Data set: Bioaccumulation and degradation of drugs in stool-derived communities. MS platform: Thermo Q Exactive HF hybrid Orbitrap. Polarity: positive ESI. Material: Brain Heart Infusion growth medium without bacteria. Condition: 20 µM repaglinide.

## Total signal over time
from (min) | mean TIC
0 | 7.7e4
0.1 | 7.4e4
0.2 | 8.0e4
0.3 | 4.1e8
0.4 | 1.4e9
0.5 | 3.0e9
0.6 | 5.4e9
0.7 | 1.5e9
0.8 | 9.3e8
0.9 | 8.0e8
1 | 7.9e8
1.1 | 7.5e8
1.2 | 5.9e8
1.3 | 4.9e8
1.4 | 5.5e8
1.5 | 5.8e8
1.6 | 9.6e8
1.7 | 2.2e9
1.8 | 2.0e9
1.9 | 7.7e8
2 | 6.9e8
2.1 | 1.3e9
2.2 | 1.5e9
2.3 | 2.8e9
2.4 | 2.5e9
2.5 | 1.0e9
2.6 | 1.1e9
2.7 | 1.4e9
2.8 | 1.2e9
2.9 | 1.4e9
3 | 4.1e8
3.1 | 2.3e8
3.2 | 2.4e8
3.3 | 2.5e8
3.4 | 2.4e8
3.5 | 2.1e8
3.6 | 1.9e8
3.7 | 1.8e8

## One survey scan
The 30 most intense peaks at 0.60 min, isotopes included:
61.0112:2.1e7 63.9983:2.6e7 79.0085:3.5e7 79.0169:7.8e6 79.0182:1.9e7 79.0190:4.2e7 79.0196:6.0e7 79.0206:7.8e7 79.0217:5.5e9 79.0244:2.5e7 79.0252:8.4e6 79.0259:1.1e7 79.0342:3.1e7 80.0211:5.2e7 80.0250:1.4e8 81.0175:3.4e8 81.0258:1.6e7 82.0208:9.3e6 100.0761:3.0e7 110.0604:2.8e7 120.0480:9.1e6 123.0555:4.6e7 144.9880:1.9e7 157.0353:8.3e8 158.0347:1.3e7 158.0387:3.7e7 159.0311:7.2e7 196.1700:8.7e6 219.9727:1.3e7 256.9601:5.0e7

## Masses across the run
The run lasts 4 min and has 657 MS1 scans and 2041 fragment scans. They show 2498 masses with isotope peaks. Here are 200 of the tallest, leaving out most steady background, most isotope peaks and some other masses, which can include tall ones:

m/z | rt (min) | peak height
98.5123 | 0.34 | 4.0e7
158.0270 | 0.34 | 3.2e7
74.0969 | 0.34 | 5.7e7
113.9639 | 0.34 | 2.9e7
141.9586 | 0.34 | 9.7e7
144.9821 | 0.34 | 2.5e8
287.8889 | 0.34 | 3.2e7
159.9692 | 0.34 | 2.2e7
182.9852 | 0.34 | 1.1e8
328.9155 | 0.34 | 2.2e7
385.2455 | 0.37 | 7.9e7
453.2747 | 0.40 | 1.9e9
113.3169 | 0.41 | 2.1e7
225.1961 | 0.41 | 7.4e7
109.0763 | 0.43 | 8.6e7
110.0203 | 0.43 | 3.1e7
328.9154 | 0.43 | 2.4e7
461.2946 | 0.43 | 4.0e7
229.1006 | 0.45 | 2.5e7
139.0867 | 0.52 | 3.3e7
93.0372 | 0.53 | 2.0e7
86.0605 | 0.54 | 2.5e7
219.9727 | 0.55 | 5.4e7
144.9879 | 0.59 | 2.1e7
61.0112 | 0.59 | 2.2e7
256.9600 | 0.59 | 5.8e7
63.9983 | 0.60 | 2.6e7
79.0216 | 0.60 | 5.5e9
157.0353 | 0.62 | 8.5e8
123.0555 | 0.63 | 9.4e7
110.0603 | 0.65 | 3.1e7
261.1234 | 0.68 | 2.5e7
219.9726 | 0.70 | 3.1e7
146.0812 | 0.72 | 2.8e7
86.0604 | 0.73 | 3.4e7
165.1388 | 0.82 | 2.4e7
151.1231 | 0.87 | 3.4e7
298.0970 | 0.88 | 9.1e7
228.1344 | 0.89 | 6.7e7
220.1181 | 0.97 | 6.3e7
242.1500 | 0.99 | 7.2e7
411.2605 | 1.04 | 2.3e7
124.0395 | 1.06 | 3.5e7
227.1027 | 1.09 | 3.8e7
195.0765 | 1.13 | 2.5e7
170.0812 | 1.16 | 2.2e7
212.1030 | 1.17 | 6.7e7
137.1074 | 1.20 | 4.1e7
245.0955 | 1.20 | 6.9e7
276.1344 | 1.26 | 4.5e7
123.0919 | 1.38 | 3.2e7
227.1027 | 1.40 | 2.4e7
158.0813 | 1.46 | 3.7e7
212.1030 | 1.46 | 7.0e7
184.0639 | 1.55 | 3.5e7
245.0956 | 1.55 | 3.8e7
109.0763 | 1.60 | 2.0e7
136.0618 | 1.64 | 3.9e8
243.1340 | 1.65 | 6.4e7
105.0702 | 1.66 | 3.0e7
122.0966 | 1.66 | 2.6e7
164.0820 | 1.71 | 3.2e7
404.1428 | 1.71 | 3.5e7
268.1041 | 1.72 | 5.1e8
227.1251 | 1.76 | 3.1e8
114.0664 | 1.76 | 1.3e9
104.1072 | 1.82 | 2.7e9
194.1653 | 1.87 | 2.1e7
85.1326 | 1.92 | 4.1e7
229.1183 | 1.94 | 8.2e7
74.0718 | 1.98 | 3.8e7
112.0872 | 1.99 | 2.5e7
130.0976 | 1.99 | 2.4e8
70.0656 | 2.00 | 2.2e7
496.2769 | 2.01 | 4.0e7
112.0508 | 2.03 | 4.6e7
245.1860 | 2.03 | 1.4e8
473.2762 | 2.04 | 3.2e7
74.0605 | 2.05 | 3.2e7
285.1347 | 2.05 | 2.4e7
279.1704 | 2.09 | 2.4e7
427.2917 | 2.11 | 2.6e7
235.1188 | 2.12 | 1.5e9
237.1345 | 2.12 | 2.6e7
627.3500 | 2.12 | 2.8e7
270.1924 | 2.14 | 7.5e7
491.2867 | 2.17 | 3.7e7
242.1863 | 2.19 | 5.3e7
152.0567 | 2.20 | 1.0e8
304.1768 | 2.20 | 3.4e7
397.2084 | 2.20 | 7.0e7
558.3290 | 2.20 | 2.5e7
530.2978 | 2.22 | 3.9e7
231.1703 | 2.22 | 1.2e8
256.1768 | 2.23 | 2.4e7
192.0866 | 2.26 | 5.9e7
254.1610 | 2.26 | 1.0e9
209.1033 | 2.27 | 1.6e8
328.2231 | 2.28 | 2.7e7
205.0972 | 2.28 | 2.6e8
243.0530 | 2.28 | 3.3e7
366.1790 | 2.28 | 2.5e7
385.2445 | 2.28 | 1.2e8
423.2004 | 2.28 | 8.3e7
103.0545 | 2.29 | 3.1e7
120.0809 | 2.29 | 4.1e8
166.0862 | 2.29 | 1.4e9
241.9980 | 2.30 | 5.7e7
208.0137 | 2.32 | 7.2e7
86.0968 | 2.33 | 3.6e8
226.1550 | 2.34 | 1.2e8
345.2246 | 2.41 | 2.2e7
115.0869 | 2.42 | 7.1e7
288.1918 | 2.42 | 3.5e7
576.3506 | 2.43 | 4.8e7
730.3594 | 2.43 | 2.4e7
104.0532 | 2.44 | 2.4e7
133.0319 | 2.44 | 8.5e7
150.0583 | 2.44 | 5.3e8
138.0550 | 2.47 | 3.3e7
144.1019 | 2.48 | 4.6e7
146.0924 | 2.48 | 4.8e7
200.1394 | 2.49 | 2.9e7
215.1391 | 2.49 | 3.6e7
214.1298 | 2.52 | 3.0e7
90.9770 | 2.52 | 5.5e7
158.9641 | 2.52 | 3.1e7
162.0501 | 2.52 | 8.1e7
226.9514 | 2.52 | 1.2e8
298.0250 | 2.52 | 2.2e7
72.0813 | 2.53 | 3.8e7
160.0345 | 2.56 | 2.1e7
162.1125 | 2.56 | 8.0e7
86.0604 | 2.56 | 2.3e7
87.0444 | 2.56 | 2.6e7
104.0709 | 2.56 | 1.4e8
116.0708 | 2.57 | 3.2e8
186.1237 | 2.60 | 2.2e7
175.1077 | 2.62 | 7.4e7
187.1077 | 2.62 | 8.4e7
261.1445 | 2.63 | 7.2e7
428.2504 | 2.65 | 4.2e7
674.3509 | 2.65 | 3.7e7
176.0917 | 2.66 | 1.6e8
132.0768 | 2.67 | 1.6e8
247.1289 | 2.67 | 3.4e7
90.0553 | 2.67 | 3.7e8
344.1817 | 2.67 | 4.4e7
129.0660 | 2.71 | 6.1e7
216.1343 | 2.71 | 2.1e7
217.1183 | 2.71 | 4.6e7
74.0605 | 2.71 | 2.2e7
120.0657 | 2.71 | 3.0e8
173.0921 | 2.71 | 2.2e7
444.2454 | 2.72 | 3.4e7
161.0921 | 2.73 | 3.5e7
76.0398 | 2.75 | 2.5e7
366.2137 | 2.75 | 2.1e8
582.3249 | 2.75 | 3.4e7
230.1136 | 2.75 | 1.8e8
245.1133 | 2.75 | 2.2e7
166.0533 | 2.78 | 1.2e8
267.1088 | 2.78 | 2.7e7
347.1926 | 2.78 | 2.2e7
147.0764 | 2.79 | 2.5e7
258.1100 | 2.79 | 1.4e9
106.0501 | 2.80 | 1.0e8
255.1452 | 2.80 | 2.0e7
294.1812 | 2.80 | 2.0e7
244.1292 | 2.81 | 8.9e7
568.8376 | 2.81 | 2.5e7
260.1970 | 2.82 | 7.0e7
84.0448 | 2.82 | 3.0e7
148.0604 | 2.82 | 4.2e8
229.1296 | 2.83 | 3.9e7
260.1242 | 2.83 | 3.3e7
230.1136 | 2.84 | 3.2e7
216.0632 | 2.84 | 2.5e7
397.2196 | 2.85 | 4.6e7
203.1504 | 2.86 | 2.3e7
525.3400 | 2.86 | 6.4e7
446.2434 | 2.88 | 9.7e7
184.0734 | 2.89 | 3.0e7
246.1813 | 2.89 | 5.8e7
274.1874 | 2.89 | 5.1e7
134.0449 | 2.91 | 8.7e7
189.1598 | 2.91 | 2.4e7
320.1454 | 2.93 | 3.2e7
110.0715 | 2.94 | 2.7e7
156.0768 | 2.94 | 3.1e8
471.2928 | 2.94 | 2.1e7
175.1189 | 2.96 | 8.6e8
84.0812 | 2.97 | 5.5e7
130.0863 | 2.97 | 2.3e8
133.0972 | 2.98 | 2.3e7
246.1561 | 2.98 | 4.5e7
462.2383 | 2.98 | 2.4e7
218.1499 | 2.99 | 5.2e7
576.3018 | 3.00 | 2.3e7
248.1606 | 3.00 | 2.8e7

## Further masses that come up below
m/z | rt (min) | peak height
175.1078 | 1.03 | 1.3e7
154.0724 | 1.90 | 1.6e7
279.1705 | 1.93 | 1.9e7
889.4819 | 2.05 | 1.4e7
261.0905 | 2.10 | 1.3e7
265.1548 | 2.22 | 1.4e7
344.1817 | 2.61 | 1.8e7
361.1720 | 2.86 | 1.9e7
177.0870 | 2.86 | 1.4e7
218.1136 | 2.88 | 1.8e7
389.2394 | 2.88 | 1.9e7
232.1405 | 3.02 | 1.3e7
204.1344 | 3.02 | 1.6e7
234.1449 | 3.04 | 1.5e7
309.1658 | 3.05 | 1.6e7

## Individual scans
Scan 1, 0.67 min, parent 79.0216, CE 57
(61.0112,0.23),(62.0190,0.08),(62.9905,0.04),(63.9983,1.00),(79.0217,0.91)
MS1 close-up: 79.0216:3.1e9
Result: [M+H]+ of C2H6OS: Dimethyl sulfoxide, C[S+](C)[O-]. Confidence 0.90.
Assigned peaks:
  79.0217: C2H7OS+ precursor
  62.9905: CH3OS+ (CH4 lost)
  61.0112: C2H5S+ (H2O lost)
Chance of each structure for C2H6OS [M+H]+:
  Dimethyl sulfoxide, C[S+](C)[O-]: 90%
  other: 10%

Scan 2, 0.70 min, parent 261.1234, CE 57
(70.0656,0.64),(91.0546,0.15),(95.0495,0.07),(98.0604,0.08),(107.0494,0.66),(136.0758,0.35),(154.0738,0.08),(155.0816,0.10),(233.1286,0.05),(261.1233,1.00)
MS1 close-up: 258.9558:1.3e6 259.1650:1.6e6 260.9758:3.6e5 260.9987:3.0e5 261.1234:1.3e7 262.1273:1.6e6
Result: Level 2: cyclo(tyrosyl-prolyl) | C14H16N2O3 | [M+H]+ | O=C1C(Cc2ccc(O)cc2)N=C(O)C2CCCN12. Belongs to Carboxylic acids and derivatives.
Assigned peaks:
  261.1233: C14H17N2O3+ precursor
  233.1286: C13H17N2O2+ (CO lost)
  155.0816: C7H11N2O2+ (*C1N=C(O)C2CCCN2C1=O)
  154.0738: C7H10N2O2+•
  136.0758: C8H10NO+ tyrosine immonium
  107.0494: C7H7O+ hydroxybenzyl
  98.0604: C5H8NO+ (C9H9NO2 lost)
  95.0495: C6H7O+ (*c1ccc(O)cc1)
  91.0546: C7H7+ benzyl/tropylium
  70.0656: C4H8N+ pyrrolinium (proline/pyrrolidine immonium)

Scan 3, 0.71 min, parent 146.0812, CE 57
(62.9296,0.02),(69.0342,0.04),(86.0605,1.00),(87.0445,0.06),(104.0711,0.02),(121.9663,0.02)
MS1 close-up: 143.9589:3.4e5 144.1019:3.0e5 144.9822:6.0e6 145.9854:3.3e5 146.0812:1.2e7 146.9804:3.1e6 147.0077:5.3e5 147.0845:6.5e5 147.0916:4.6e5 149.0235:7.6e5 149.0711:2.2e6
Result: Likely 4-acetamidobutanoate, CC(=O)NCCCC(=O)O (C6H11NO3, [M+H]+). Confidence 0.76.
Assigned peaks:
  87.0445: C4H7O2+ (*CCCC(=O)O)
  86.0605: C4H8NO+ (*CCNC(C)=O)
  69.0342: C4H5O+ (C2H7NO2 lost)
Chance of each structure for C6H11NO3 [M+H]+:
  4-acetamidobutanoate, CC(=O)NCCCC(=O)O: 76%
  other: 24%

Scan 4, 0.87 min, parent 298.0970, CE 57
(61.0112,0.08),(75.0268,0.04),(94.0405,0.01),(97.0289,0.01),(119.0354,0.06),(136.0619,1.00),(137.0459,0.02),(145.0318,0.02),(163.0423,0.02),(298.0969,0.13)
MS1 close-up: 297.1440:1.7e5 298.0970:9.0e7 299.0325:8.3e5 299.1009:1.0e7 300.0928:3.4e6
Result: C11H15N5O3S, seen as [M+H]+. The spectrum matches 5'-methylthioadenosine, CSCC1OC(n2cnc3c(N)ncnc32)C(O)C1O (MSI level 2). Class: Nucleosides, nucleotides, and analogues / 5-deoxyribonucleosides.
Assigned peaks:
  298.0969: C11H16N5O3S+ precursor
  137.0459: C5H5N4O+ (C6H11NO2S lost)
  136.0619: C5H6N5+ protonated adenine
  119.0354: C5H3N4+ (C6H13NO3S lost)
  97.0289: C5H5O2+
  94.0405: C4H4N3+
  75.0268: C3H7S+
  61.0112: C2H5S+

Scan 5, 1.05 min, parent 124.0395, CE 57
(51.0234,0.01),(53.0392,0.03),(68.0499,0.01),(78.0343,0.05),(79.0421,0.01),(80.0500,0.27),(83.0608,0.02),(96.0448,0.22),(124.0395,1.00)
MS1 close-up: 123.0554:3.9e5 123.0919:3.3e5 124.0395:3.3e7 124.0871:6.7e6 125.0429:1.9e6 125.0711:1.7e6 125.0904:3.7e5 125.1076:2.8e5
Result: Putatively nicotinic acid (C6H5NO2, [M+H]+): O=C(O)c1cccnc1 The isomer Isonicotinic acid (O=C(O)c1ccncc1) fits about as well. Belongs to Organoheterocyclic compounds / Pyridines and derivatives.
Assigned peaks:
  124.0395: C6H6NO2+ precursor
  96.0448: C5H6NO+ (CO lost)
  80.0500: C5H6N+ (CO2 lost)
  78.0343: C5H4N+ (CH2O2 lost)
  68.0499: C4H6N+ (C2O2 lost)
  53.0392: C4H5+ (C2HNO2 lost)

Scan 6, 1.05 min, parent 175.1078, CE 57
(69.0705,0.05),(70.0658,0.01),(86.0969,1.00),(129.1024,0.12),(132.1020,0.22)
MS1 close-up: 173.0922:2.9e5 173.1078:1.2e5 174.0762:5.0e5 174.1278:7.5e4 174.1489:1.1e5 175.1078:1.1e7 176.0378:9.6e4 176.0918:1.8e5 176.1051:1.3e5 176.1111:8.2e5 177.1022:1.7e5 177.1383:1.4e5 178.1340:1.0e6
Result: Tentatively 2-(carbamoylamino)-3-methylpentanoic acid, CCC(C)C(NC(N)=O)C(=O)O or a related isomer (C7H14N2O3, [M+H]+). Confidence 0.51. Class: Carboxylic acids and derivatives.
Assigned peaks:
  132.1020: C6H14NO2+ (HNCO lost)
  129.1024: C6H13N2O+ (CH2O2 lost)
  86.0969: C5H12N+ (C2H3NO3 lost)
  69.0705: C5H9+ (C2H6N2O3 lost)
Chance of each structure for C7H14N2O3 [M+H]+:
  2-(carbamoylamino)-3-methylpentanoic acid, CCC(C)C(NC(N)=O)C(=O)O: 40%
  CC(C)CC(NC(N)=O)C(=O)O: 4%
  other: 56%

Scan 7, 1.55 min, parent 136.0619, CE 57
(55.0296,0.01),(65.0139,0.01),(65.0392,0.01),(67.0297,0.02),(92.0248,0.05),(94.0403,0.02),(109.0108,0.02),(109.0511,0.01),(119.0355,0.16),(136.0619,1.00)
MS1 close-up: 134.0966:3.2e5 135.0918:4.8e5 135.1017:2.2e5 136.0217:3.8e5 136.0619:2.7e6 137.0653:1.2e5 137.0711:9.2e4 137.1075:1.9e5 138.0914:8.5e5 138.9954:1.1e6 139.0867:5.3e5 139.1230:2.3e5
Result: Putatively Adenine (C5H5N5, [M+H]+): Nc1nc[nH]c2ncnc1-2. Class: Organoheterocyclic compounds / Imidazopyrimidines.
Assigned peaks:
  136.0619: C5H6N5+ precursor
  119.0355: C5H3N4+ (NH3 lost)
  109.0511: C4H5N4+ (HCN lost)
  94.0403: C4H4N3+ (CH2N2 lost)
  92.0248: C4H2N3+ (CH4N2 lost)
  67.0297: C3H3N2+ (C2H3N3 lost)
  65.0139: C3HN2+ (C2H5N3 lost)
  55.0296: C2H3N2+ (C3H3N3 lost)

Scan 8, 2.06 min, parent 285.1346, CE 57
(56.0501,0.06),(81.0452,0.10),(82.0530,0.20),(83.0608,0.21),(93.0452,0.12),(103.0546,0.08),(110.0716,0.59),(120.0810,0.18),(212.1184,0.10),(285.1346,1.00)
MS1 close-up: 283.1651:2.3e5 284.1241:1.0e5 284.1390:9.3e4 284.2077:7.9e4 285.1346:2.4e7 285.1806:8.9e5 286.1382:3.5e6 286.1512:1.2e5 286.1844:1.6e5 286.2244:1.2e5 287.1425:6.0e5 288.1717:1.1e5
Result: Tentatively CYCLO(-HIS-PHE), O=C1NC(Cc2cnc[nH]2)C(=O)NC1Cc1ccccc1 or a related isomer (C15H16N4O2, [M+H]+). Confidence 0.69. Class: Carboxylic acids and derivatives.
Assigned peaks:
  285.1346: C15H17N4O2+ precursor
  212.1184: C13H14N3+ (C2H3NO2 lost)
  120.0810: C8H10N+ (C7H7N3O2 lost)
  110.0716: C5H8N3+ (C10H9NO2 lost)
  103.0546: C8H7+ (C7H10N4O2 lost)
  93.0452: C5H5N2+ (C10H12N2O2 lost)
  83.0608: C4H7N2+
  81.0452: C4H5N2+
  56.0501: C3H6N+

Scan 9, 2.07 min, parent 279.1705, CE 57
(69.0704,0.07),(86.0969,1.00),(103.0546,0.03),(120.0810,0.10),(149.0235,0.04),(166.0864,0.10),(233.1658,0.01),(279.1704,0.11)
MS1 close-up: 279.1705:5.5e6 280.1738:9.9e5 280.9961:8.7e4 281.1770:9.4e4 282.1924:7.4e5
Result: Tentatively H-Leu-Phe-OH, CC(C)CC(N)C(=O)NC(Cc1ccccc1)C(=O)O or a related isomer (C15H22N2O3, [M+H]+). Confidence 0.52. Class: Carboxylic acids and derivatives.
Assigned peaks:
  279.1704: C15H23N2O3+ precursor
  166.0864: C9H12NO2+ (C6H11NO lost)
  120.0810: C8H10N+ (C7H13NO3 lost)
  86.0969: C5H12N+ (C10H11NO3 lost)
  69.0704: C5H9+

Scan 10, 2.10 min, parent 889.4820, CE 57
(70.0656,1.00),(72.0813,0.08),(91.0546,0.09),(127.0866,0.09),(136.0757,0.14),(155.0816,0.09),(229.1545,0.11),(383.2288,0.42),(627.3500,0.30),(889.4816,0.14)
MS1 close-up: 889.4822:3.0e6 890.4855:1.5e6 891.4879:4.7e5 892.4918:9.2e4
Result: Tentatively CCC(C)C(NC(=O)C1CCCN1C(=O)CNC(=O)C1CCCN1C(=O)C(Cc1ccccc1)NC(=O)C1CCCN1C(=O)C(Cc1ccc(O)cc1)NC(=O)C(N)C(C)C)C(=O)O or a related isomer (C46H64N8O10, [M+H]+). Confidence 0.52. Class: Carboxylic acids and derivatives.
Assigned peaks:
  889.4816: C46H65N8O10+ precursor
  229.1545: C11H21N2O3+
  155.0816: C7H11N2O2+
  136.0757: C8H10NO+
  127.0866: C6H11N2O+
  91.0546: C7H7+
  72.0813: C4H10N+
  70.0656: C4H8N+
Chance of each structure for C46H64N8O10 [M+H]+:
  CCC(C)C(NC(=O)C1CCCN1C(=O)CNC(=O)C1CCCN1C(=O)C(Cc1ccccc1)NC(=O)C1CCCN1C(=O)C(Cc1ccc(O)cc1)NC(=O)C(N)C(C)C)C(=O)O: 23%
  CCC(C)C(NC(=O)C1CCCN1C(=O)CNC(=O)C1CCCN1C(=O)C(Cc1ccccc1)NC(=O)C1CCCN1C(=O)C(NC(=O)C(N)Cc1ccc(O)cc1)C(C)C)C(=O)O (in silico): 3%
  other: 74%

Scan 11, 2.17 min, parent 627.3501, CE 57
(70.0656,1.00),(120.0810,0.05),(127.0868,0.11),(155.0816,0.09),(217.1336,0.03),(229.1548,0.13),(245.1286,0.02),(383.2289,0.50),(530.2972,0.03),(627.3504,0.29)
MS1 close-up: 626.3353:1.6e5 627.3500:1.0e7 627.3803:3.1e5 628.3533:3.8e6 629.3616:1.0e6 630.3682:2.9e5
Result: Likely Isoleucine, L-prolyl-phenylalanyl-prolylglycyl-prolyl-, CCC(C)C(NC(=O)C1CCCN1C(=O)CNC(=O)C1CCCN1C(=O)C(Cc1ccccc1)NC(=O)C1CCCN1)C(=O)O or a close isomer (C32H46N6O7, [M+H]+). Confidence 0.73. Class: Polypeptides.
Assigned peaks:
  627.3504: C32H47N6O7+ precursor
  383.2289: C18H31N4O5+
  229.1548: C11H21N2O3+
  155.0816: C7H11N2O2+
  127.0868: C6H11N2O+
  120.0810: C8H10N+
  70.0656: C4H8N+

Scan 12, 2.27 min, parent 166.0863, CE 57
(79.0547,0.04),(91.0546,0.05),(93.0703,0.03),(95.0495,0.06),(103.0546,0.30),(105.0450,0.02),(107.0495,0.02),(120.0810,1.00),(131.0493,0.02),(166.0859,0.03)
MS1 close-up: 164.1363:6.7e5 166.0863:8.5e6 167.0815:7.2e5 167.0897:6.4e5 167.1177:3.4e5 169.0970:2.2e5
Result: Putatively Phenylalanine (C9H11NO2, [M+H]+): NC(Cc1ccccc1)C(=O)O. Compound class: Organic acids and derivatives / Carboxylic acids and derivatives.
Assigned peaks:
  166.0859: C9H12NO2+ precursor
  120.0810: C8H10N+ phenylalanine immonium
  107.0495: C7H7O+ (C2H5NO lost)
  103.0546: C8H7+ (CH5NO2 lost)
  95.0495: C6H7O+ (C3H5NO lost)
  93.0703: C7H9+ (*Cc1ccccc1)
  91.0546: C7H7+ benzyl/tropylium
  79.0547: C6H7+ (*c1ccccc1)

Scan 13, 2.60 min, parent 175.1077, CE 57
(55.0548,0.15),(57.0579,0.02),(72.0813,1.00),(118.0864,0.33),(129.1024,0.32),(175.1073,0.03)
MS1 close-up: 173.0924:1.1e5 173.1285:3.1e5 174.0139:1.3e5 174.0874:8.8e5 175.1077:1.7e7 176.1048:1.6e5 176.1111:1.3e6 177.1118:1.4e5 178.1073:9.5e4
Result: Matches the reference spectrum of Gly-Val. Formula C7H14N2O3, ion [M+H]+, structure CC(C)C(N=C(O)CN)C(=O)O. Class: Organic acids and derivatives > Carboxylic acids and derivatives.
Assigned peaks:
  175.1073: C7H15N2O3+ precursor
  129.1024: C6H13N2O+ (CH2O2 lost)
  118.0864: C5H12NO2+ (C2H3NO lost)
  72.0813: C4H10N+ valine immonium
  55.0548: C4H7+ (C3H8N2O3 lost)

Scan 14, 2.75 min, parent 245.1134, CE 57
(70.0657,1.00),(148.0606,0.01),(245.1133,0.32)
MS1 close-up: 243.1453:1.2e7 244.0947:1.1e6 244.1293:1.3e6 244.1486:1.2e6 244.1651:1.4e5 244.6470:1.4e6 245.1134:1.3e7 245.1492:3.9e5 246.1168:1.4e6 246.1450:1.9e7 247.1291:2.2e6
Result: Likely Prolylglutamic acid, O=C(O)CCC(NC(=O)C1CCCN1)C(=O)O or a close isomer (C10H16N2O5, [M+H]+). Confidence 0.80. Class: Carboxylic acids and derivatives.
Assigned peaks:
  245.1133: C10H17N2O5+ precursor
  70.0657: C4H8N+ (C6H9NO5 lost)

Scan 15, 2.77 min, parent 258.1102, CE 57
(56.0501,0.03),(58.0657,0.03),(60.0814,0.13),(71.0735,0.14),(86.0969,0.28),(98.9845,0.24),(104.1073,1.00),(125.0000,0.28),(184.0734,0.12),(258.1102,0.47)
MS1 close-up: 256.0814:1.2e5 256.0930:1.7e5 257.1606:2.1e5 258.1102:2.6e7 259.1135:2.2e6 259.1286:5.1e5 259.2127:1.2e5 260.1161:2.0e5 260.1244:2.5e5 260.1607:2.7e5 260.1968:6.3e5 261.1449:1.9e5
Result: Level 2: Glycero-3-phosphocholine | C8H20NO6P | [M+H]+ | C[N+](C)(C)CCOP(=O)([O-])OCC(O)CO No standard was run, so an isomer is possible. (Lipids and lipid-like molecules > Glycerophospholipids).
Assigned peaks:
  258.1102: C8H21NO6P+ precursor
  184.0734: C5H15NO4P+ (C3H6O2 lost)
  125.0000: C2H6O4P+ (C6H15NO2 lost)
  104.1073: C5H14NO+ (C3H7O5P lost)
  98.9845: H4O4P+ (C8H17NO2 lost)
  86.0969: C5H12N+ (C3H9O6P lost)
  60.0814: C3H10N+ (C5H11O6P lost)
  58.0657: C3H8N+
  56.0501: C3H6N+

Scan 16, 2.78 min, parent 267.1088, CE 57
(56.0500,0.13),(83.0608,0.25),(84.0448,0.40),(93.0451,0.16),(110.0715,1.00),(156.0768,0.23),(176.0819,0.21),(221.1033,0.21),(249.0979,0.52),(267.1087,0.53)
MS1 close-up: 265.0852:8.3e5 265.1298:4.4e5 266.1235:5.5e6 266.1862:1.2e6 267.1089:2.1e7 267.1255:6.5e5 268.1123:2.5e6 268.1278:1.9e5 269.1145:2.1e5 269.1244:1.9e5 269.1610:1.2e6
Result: Tentatively O=C1CCC(C(=O)NC(Cc2cnc[nH]2)C(=O)O)N1 or a related isomer (C11H14N4O4, [M+H]+). Confidence 0.62. Class: Carboxylic acids and derivatives.
Assigned peaks:
  267.1087: C11H15N4O4+ precursor
  221.1033: C10H13N4O2+ (CH2O2 lost)
  176.0819: C9H10N3O+ (C2H5NO3 lost)
  156.0768: C6H10N3O2+ (C5H5NO2 lost)
  110.0715: C5H8N3+ (C6H7NO4 lost)
  93.0451: C5H5N2+ (C6H10N2O4 lost)
  84.0448: C4H6NO+ (C7H9N3O3 lost)
  83.0608: C4H7N2+ (C7H8N2O4 lost)
  56.0500: C3H6N+

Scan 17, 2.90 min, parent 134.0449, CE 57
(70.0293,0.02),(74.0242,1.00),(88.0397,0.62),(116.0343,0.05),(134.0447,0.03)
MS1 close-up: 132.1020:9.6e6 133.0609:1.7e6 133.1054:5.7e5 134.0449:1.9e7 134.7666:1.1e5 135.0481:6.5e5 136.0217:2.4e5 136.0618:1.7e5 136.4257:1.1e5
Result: [M+H]+ of C4H7NO4: Aspartic acid, NC(CC(=O)O)C(=O)O. Confidence 0.97. Class: Carboxylic acids and derivatives.
Assigned peaks:
  134.0447: C4H8NO4+ precursor
  116.0343: C4H6NO3+ (H2O lost)
  88.0397: C3H6NO2+ (CH2O2 lost)
  74.0242: C2H4NO2+ (C2H4O2 lost)
Chance of each structure for C4H7NO4 [M+H]+:
  Aspartic acid, NC(CC(=O)O)C(=O)O: 97%
  other: 3%

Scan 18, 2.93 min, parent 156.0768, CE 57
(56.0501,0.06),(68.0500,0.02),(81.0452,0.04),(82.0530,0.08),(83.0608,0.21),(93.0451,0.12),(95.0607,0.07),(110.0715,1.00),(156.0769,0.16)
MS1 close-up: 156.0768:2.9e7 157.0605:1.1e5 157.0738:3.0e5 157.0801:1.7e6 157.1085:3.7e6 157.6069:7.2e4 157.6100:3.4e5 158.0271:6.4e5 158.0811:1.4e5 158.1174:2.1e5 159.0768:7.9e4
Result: Neutral formula C6H9N3O2 ([M+H]+); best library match histidine, SMILES NC(Cc1cnc[nH]1)C(=O)O. Class: Organic acids and derivatives / Carboxylic acids and derivatives.
Assigned peaks:
  156.0769: C6H10N3O2+ precursor
  110.0715: C5H8N3+ histidine immonium
  95.0607: C5H7N2+ (CH3NO2 lost)
  93.0451: C5H5N2+ (CH5NO2 lost)
  83.0608: C4H7N2+ (*Cc1cnc[nH]1)
  81.0452: C4H5N2+ (*Cc1cnc[nH]1)
  68.0500: C4H6N+ (C2H4N2O2 lost)
  56.0501: C3H6N+ (C3H4N2O2 lost)

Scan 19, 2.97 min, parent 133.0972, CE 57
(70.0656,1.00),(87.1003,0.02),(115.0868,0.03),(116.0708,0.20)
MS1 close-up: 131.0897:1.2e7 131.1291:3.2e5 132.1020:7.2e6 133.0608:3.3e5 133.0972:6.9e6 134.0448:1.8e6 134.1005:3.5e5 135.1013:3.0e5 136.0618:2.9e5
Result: Likely Ornithine, NCCCC(N)C(=O)O (C5H12N2O2, [M+H]+). Confidence 0.83. Class: Carboxylic acids and derivatives.
Assigned peaks:
  116.0708: C5H10NO2+ (NH3 lost)
  70.0656: C4H8N+ (CH5NO2 lost)
Chance of each structure for C5H12N2O2 [M+H]+:
  Ornithine, NCCCC(N)C(=O)O: 83%
  other: 17%

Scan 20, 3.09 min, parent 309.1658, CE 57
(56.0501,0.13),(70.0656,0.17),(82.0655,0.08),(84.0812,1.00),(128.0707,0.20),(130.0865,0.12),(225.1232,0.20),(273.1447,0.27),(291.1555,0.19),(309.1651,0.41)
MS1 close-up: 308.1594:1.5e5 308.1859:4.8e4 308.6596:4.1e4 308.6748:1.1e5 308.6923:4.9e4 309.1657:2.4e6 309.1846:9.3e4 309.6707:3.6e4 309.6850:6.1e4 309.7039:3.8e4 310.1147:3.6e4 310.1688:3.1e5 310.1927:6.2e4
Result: [M+H]+ of C12H24N2O7. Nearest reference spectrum fructosyl-lysine, O=C(O)C(N)CCCCNCC(=O)C(O)C(O)C(O)CO; the fit is partial, so an isomer is as likely. Compound class: Organic acids and derivatives > Carboxylic acids and derivatives.
Assigned peaks:
  309.1651: C12H25N2O7+ precursor
  291.1555: C12H23N2O6+ (H2O lost)
  273.1447: C12H21N2O5+ (2 H2O lost)
  225.1232: C11H17N2O3+
  130.0865: C6H12NO2+ (C6H13NO5 lost)
  128.0707: C6H10NO2+ (C6H15NO5 lost)
  84.0812: C5H10N+
  82.0655: C5H8N+
  70.0656: C4H8N+
  56.0501: C3H6N+

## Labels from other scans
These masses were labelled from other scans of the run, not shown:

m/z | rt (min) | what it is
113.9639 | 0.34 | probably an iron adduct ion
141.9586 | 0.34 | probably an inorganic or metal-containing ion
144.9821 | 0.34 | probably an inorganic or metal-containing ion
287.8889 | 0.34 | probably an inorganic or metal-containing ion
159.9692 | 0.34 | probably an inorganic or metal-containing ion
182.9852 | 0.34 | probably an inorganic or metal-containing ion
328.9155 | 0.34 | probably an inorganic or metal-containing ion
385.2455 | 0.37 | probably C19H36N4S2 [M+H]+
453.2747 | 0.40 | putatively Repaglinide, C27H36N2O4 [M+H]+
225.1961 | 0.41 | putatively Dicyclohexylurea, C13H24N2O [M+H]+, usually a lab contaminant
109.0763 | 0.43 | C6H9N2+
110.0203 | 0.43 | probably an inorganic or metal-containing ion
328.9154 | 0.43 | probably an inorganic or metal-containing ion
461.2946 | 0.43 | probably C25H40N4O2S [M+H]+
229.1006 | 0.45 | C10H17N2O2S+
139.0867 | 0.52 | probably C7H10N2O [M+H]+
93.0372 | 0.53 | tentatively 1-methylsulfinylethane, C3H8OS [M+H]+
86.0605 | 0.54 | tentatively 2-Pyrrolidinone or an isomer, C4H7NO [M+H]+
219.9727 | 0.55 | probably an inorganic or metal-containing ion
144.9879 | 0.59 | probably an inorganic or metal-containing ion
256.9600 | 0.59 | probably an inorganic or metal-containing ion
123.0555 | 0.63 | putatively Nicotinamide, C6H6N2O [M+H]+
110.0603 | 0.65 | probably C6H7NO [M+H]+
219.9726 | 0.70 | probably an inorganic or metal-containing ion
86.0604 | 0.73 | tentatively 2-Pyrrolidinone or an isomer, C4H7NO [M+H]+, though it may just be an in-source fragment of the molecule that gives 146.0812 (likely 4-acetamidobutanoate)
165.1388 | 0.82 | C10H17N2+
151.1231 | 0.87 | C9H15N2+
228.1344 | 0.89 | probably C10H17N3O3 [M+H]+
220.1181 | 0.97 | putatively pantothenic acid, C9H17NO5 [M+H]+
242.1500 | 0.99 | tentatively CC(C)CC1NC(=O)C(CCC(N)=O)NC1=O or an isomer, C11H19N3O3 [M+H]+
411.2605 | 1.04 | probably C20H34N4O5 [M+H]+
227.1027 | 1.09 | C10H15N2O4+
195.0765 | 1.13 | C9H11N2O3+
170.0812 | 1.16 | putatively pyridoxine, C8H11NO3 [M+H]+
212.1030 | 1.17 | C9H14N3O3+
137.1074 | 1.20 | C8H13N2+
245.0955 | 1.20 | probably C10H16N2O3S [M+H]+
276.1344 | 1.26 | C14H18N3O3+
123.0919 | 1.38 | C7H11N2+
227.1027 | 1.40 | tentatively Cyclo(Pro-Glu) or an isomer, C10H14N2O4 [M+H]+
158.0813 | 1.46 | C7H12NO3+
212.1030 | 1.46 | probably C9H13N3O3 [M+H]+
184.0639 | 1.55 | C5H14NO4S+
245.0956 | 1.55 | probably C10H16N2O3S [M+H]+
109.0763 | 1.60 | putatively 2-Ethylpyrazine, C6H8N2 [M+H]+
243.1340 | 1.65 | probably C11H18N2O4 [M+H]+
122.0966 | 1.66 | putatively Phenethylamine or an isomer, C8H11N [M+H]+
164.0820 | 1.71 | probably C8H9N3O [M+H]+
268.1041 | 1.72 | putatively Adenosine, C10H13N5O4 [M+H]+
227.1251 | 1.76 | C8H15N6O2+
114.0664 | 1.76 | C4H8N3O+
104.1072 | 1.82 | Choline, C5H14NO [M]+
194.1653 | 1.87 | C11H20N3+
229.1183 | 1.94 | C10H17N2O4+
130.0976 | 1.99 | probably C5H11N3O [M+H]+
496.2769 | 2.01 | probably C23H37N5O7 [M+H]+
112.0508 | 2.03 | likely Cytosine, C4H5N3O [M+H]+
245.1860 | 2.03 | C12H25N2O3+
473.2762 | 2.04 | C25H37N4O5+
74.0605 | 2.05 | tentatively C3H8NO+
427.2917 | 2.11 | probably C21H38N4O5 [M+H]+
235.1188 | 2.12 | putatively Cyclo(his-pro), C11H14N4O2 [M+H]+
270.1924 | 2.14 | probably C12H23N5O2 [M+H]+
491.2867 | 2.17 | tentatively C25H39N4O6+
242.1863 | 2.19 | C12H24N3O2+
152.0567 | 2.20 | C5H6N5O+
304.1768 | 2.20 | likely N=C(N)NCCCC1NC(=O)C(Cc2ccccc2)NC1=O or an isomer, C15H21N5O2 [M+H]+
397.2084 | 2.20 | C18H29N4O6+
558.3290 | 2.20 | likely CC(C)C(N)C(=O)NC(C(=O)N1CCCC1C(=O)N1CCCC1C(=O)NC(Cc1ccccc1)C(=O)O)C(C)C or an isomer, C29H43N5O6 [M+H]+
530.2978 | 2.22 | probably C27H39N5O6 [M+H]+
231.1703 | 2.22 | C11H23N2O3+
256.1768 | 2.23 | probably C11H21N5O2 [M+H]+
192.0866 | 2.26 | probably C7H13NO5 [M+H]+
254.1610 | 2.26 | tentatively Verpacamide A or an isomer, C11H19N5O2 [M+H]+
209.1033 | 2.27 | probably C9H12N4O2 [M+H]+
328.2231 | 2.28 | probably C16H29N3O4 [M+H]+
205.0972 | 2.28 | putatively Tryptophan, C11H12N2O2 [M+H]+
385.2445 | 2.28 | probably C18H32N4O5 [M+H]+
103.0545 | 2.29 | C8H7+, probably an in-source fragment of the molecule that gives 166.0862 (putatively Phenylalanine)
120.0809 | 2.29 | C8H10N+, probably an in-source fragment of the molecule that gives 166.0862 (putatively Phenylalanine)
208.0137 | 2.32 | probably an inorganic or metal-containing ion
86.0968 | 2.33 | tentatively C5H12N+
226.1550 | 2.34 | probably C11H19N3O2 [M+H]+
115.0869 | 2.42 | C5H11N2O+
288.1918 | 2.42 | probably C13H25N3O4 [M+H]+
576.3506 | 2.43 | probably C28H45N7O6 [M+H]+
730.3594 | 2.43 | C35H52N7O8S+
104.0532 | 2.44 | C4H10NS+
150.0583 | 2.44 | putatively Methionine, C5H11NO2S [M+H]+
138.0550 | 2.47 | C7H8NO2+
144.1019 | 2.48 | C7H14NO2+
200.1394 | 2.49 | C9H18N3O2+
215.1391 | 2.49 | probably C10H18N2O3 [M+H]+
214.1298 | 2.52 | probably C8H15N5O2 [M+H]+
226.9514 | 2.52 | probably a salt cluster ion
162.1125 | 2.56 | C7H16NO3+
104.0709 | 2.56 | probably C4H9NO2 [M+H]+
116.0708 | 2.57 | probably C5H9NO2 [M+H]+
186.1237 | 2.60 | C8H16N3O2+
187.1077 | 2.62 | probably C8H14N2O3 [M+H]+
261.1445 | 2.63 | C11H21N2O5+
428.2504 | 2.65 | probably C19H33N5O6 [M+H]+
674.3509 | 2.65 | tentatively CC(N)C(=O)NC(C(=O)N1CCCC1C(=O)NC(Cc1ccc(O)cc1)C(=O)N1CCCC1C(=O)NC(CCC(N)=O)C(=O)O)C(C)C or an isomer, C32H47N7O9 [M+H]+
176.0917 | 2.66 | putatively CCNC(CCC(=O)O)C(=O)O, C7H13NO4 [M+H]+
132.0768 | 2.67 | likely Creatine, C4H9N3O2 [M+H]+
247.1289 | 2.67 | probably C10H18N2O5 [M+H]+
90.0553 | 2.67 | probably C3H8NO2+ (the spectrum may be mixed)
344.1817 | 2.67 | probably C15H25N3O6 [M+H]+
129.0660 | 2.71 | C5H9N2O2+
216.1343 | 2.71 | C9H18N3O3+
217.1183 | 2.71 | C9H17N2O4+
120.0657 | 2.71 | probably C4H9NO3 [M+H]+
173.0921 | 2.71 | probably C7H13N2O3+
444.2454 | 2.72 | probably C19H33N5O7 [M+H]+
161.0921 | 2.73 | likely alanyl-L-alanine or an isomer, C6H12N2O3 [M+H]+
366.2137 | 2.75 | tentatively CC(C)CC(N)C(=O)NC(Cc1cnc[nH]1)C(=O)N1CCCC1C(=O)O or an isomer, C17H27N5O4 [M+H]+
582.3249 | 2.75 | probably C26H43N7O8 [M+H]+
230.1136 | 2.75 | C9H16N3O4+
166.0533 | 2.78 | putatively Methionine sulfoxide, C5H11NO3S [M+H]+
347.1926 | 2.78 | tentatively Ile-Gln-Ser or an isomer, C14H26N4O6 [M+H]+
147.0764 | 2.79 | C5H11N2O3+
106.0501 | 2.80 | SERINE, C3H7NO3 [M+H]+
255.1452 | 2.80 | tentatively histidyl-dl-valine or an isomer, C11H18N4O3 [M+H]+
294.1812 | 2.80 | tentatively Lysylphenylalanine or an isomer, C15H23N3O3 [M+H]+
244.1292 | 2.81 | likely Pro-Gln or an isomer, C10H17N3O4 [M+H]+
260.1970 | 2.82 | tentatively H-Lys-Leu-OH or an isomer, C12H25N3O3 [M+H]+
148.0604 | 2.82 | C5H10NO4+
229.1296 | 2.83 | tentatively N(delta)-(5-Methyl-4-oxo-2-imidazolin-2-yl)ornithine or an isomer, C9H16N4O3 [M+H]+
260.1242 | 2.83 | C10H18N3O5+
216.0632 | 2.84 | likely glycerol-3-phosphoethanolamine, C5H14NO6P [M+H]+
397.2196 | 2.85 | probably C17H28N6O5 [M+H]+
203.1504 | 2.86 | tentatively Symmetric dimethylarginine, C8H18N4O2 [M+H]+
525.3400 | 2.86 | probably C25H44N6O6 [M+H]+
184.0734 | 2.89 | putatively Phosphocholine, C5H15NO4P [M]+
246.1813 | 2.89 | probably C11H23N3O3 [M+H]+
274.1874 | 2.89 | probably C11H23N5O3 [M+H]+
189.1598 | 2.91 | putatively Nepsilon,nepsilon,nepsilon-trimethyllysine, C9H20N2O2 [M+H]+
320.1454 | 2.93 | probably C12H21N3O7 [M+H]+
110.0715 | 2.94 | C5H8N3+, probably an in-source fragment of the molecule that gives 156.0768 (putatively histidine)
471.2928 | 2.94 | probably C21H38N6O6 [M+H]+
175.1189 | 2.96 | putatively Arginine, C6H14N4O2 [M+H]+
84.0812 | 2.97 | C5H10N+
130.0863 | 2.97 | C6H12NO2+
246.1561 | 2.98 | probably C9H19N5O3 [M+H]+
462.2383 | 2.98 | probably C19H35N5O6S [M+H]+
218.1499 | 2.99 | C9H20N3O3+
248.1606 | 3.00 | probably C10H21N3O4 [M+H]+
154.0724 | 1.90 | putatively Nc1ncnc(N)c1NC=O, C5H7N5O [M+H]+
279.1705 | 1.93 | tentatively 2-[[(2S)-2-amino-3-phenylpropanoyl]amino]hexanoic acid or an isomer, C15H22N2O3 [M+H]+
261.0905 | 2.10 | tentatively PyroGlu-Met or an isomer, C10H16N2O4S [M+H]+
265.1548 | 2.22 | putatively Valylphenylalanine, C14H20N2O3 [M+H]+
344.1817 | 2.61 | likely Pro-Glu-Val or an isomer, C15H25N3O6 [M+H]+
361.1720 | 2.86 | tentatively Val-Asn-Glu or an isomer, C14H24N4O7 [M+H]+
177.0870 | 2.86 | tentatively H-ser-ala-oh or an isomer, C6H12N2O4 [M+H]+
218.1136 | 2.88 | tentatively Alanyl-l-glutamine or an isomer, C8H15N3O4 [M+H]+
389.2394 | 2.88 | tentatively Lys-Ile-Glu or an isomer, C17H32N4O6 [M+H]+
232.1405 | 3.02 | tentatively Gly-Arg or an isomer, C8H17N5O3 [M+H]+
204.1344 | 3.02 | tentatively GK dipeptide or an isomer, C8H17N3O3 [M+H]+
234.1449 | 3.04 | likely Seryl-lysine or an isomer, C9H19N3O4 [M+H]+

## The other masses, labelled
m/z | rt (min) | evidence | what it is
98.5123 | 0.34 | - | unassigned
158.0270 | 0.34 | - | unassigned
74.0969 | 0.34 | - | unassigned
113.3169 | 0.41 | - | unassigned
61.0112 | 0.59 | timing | probably [M+H-H2O]+ of the molecule that gives 79.0216 (Dimethyl sulfoxide), usually a lab contaminant
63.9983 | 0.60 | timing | probably an in-source fragment of the molecule that gives 79.0216 (Dimethyl sulfoxide), usually a lab contaminant
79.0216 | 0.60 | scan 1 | Dimethyl sulfoxide, C2H6OS [M+H]+, usually a lab contaminant
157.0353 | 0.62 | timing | probably [2M+H]+ of the molecule that gives 79.0216 (Dimethyl sulfoxide), usually a lab contaminant
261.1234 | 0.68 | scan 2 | putatively cyclo(tyrosyl-prolyl), C14H16N2O3 [M+H]+
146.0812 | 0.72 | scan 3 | likely 4-acetamidobutanoate, C6H11NO3 [M+H]+
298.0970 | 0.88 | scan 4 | putatively 5'-methylthioadenosine, C11H15N5O3S [M+H]+
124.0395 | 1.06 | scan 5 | putatively nicotinic acid or an isomer, C6H5NO2 [M+H]+
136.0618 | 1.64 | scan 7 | putatively Adenine, C5H5N5 [M+H]+
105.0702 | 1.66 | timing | probably [M+H-NH3]+ of the molecule that gives 122.0966 (putatively Phenethylamine or an isomer)
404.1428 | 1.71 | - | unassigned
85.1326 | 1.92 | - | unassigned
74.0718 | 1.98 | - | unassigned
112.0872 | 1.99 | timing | probably [M+H-H2O]+ of the molecule that gives 130.0976 (C5H11N3O)
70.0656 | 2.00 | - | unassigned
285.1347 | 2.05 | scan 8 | tentatively CYCLO(-HIS-PHE) or an isomer, C15H16N4O2 [M+H]+
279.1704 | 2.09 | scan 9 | tentatively H-Leu-Phe-OH or an isomer, C15H22N2O3 [M+H]+
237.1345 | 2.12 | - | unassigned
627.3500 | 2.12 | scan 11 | likely Isoleucine, L-prolyl-phenylalanyl-prolylglycyl-prolyl- or an isomer, C32H46N6O7 [M+H]+
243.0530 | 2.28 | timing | probably [M+K]+ of the molecule that gives 205.0972 (putatively Tryptophan)
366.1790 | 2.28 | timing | probably [M+K]+ of the molecule that gives 328.2231 (C16H29N3O4)
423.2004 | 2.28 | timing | probably [M+K]+ of the molecule that gives 385.2445 (C18H32N4O5)
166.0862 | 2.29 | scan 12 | putatively Phenylalanine, C9H11NO2 [M+H]+
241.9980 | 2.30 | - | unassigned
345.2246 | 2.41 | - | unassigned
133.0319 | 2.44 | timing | probably [M+H-NH3]+ of the molecule that gives 150.0583 (putatively Methionine)
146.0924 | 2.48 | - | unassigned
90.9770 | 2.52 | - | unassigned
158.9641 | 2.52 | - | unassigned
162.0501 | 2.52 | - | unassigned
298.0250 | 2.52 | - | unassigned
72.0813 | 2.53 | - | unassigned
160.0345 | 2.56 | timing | probably [M+2Na-H]+ of the molecule that gives 116.0708 (C5H9NO2)
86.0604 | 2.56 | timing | probably [M+H-H2O]+ of the molecule that gives 104.0709 (C4H9NO2)
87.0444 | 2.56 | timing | probably [M+H-NH3]+ of the molecule that gives 104.0709 (C4H9NO2)
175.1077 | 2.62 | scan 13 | putatively Gly-Val, C7H14N2O3 [M+H]+
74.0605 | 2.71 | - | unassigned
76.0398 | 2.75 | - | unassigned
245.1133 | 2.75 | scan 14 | likely Prolylglutamic acid or an isomer, C10H16N2O5 [M+H]+
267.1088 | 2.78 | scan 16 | tentatively O=C1CCC(C(=O)NC(Cc2cnc[nH]2)C(=O)O)N1 or an isomer, C11H14N4O4 [M+H]+
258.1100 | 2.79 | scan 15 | putatively Glycero-3-phosphocholine, C8H20NO6P [M+H]+
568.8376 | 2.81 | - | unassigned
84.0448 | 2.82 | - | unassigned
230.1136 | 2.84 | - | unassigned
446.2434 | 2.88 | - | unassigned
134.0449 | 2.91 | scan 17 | Aspartic acid, C4H7NO4 [M+H]+
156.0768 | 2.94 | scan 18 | putatively histidine, C6H9N3O2 [M+H]+
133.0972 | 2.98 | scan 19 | likely Ornithine, C5H12N2O2 [M+H]+
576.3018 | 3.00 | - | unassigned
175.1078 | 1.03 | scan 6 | tentatively 2-(carbamoylamino)-3-methylpentanoic acid or an isomer, C7H14N2O3 [M+H]+
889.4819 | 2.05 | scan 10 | tentatively CCC(C)C(NC(=O)C1CCCN1C(=O)CNC(=O)C1CCCN1C(=O)C(Cc1ccccc1)NC(=O)C1CCCN1C(=O)C(Cc1ccc(O)cc1)NC(=O)C(N)C(C)C)C(=O)O or an isomer, C46H64N8O10 [M+H]+
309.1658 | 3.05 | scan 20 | tentatively fructosyl-lysine or an isomer, C12H24N2O7 [M+H]+

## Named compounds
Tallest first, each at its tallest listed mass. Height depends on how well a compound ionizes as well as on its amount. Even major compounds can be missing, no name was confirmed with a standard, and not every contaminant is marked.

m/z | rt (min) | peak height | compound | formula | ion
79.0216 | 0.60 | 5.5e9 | Dimethyl sulfoxide, usually a lab contaminant | C2H6OS | [M+H]+
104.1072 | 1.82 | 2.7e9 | Choline | C5H14NO | [M]+
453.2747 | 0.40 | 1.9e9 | putatively Repaglinide | C27H36N2O4 | [M+H]+
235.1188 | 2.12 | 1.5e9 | putatively Cyclo(his-pro) | C11H14N4O2 | [M+H]+
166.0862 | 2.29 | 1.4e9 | putatively Phenylalanine | C9H11NO2 | [M+H]+
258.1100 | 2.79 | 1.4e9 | putatively Glycero-3-phosphocholine | C8H20NO6P | [M+H]+
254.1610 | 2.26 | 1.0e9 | tentatively Verpacamide A or an isomer | C11H19N5O2 | [M+H]+
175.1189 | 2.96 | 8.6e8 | putatively Arginine | C6H14N4O2 | [M+H]+
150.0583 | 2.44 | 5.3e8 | putatively Methionine | C5H11NO2S | [M+H]+
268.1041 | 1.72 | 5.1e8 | putatively Adenosine | C10H13N5O4 | [M+H]+
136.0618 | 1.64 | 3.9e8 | putatively Adenine | C5H5N5 | [M+H]+
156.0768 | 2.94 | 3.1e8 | putatively histidine | C6H9N3O2 | [M+H]+
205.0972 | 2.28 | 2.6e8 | putatively Tryptophan | C11H12N2O2 | [M+H]+
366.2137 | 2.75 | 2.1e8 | tentatively CC(C)CC(N)C(=O)NC(Cc1cnc[nH]1)C(=O)N1CCCC1C(=O)O or an isomer | C17H27N5O4 | [M+H]+
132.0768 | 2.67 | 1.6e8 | likely Creatine | C4H9N3O2 | [M+H]+
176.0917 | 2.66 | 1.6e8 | putatively CCNC(CCC(=O)O)C(=O)O | C7H13NO4 | [M+H]+
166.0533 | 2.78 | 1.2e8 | putatively Methionine sulfoxide | C5H11NO3S | [M+H]+
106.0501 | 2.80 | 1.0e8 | SERINE | C3H7NO3 | [M+H]+
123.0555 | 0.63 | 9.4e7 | putatively Nicotinamide | C6H6N2O | [M+H]+
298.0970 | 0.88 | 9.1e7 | putatively 5'-methylthioadenosine | C11H15N5O3S | [M+H]+
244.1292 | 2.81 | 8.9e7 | likely Pro-Gln or an isomer | C10H17N3O4 | [M+H]+
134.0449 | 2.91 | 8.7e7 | Aspartic acid | C4H7NO4 | [M+H]+
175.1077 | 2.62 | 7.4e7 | putatively Gly-Val | C7H14N2O3 | [M+H]+
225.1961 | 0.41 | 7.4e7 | putatively Dicyclohexylurea, usually a lab contaminant | C13H24N2O | [M+H]+
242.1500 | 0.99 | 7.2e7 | tentatively CC(C)CC1NC(=O)C(CCC(N)=O)NC1=O or an isomer | C11H19N3O3 | [M+H]+
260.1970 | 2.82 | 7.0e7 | tentatively H-Lys-Leu-OH or an isomer | C12H25N3O3 | [M+H]+
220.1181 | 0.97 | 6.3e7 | putatively pantothenic acid | C9H17NO5 | [M+H]+
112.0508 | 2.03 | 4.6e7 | likely Cytosine | C4H5N3O | [M+H]+
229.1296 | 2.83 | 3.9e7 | tentatively N(delta)-(5-Methyl-4-oxo-2-imidazolin-2-yl)ornithine or an isomer | C9H16N4O3 | [M+H]+
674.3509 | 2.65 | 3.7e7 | tentatively CC(N)C(=O)NC(C(=O)N1CCCC1C(=O)NC(Cc1ccc(O)cc1)C(=O)N1CCCC1C(=O)NC(CCC(N)=O)C(=O)O)C(C)C or an isomer | C32H47N7O9 | [M+H]+
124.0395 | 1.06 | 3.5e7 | putatively nicotinic acid or an isomer | C6H5NO2 | [M+H]+
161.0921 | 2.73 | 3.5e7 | likely alanyl-L-alanine or an isomer | C6H12N2O3 | [M+H]+
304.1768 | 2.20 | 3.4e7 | likely N=C(N)NCCCC1NC(=O)C(Cc2ccccc2)NC1=O or an isomer | C15H21N5O2 | [M+H]+
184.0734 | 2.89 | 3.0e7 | putatively Phosphocholine | C5H15NO4P | [M]+
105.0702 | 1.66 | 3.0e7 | putatively Phenethylamine or an isomer | C8H11N | probably [M+H-NH3]+
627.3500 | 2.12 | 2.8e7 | likely Isoleucine, L-prolyl-phenylalanyl-prolylglycyl-prolyl- or an isomer | C32H46N6O7 | [M+H]+
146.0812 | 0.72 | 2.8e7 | likely 4-acetamidobutanoate | C6H11NO3 | [M+H]+
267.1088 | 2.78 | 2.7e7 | tentatively O=C1CCC(C(=O)NC(Cc2cnc[nH]2)C(=O)O)N1 or an isomer | C11H14N4O4 | [M+H]+
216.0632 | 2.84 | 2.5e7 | likely glycerol-3-phosphoethanolamine | C5H14NO6P | [M+H]+
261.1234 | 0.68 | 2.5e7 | putatively cyclo(tyrosyl-prolyl) | C14H16N2O3 | [M+H]+
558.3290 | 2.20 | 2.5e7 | likely CC(C)C(N)C(=O)NC(C(=O)N1CCCC1C(=O)N1CCCC1C(=O)NC(Cc1ccccc1)C(=O)O)C(C)C or an isomer | C29H43N5O6 | [M+H]+
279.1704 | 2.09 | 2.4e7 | tentatively H-Leu-Phe-OH or an isomer | C15H22N2O3 | [M+H]+
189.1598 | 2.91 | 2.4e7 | putatively Nepsilon,nepsilon,nepsilon-trimethyllysine | C9H20N2O2 | [M+H]+
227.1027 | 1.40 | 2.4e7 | tentatively Cyclo(Pro-Glu) or an isomer | C10H14N2O4 | [M+H]+
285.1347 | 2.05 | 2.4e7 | tentatively CYCLO(-HIS-PHE) or an isomer | C15H16N4O2 | [M+H]+
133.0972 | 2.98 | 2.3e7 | likely Ornithine | C5H12N2O2 | [M+H]+
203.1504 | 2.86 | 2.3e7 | tentatively Symmetric dimethylarginine | C8H18N4O2 | [M+H]+
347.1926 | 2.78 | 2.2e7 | tentatively Ile-Gln-Ser or an isomer | C14H26N4O6 | [M+H]+
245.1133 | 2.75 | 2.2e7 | likely Prolylglutamic acid or an isomer | C10H16N2O5 | [M+H]+
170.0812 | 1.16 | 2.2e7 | putatively pyridoxine | C8H11NO3 | [M+H]+
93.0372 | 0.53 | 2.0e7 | tentatively 1-methylsulfinylethane | C3H8OS | [M+H]+
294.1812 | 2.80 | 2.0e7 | tentatively Lysylphenylalanine or an isomer | C15H23N3O3 | [M+H]+
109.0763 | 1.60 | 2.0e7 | putatively 2-Ethylpyrazine | C6H8N2 | [M+H]+
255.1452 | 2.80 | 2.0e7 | tentatively histidyl-dl-valine or an isomer | C11H18N4O3 | [M+H]+
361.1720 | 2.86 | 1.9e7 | tentatively Val-Asn-Glu or an isomer | C14H24N4O7 | [M+H]+
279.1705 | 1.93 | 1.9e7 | tentatively 2-[[(2S)-2-amino-3-phenylpropanoyl]amino]hexanoic acid or an isomer | C15H22N2O3 | [M+H]+
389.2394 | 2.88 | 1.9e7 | tentatively Lys-Ile-Glu or an isomer | C17H32N4O6 | [M+H]+
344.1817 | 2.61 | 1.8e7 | likely Pro-Glu-Val or an isomer | C15H25N3O6 | [M+H]+
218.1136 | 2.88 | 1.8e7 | tentatively Alanyl-l-glutamine or an isomer | C8H15N3O4 | [M+H]+
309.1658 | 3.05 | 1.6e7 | tentatively fructosyl-lysine or an isomer | C12H24N2O7 | [M+H]+
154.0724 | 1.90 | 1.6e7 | putatively Nc1ncnc(N)c1NC=O | C5H7N5O | [M+H]+
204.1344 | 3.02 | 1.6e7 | tentatively GK dipeptide or an isomer | C8H17N3O3 | [M+H]+
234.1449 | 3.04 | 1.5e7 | likely Seryl-lysine or an isomer | C9H19N3O4 | [M+H]+
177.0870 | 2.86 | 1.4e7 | tentatively H-ser-ala-oh or an isomer | C6H12N2O4 | [M+H]+
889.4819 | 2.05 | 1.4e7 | tentatively CCC(C)C(NC(=O)C1CCCN1C(=O)CNC(=O)C1CCCN1C(=O)C(Cc1ccccc1)NC(=O)C1CCCN1C(=O)C(Cc1ccc(O)cc1)NC(=O)C(N)C(C)C)C(=O)O or an isomer | C46H64N8O10 | [M+H]+
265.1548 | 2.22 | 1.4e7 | putatively Valylphenylalanine | C14H20N2O3 | [M+H]+
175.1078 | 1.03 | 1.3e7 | tentatively 2-(carbamoylamino)-3-methylpentanoic acid or an isomer | C7H14N2O3 | [M+H]+
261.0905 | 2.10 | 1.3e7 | tentatively PyroGlu-Met or an isomer | C10H16N2O4S | [M+H]+
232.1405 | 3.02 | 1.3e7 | tentatively Gly-Arg or an isomer | C8H17N5O3 | [M+H]+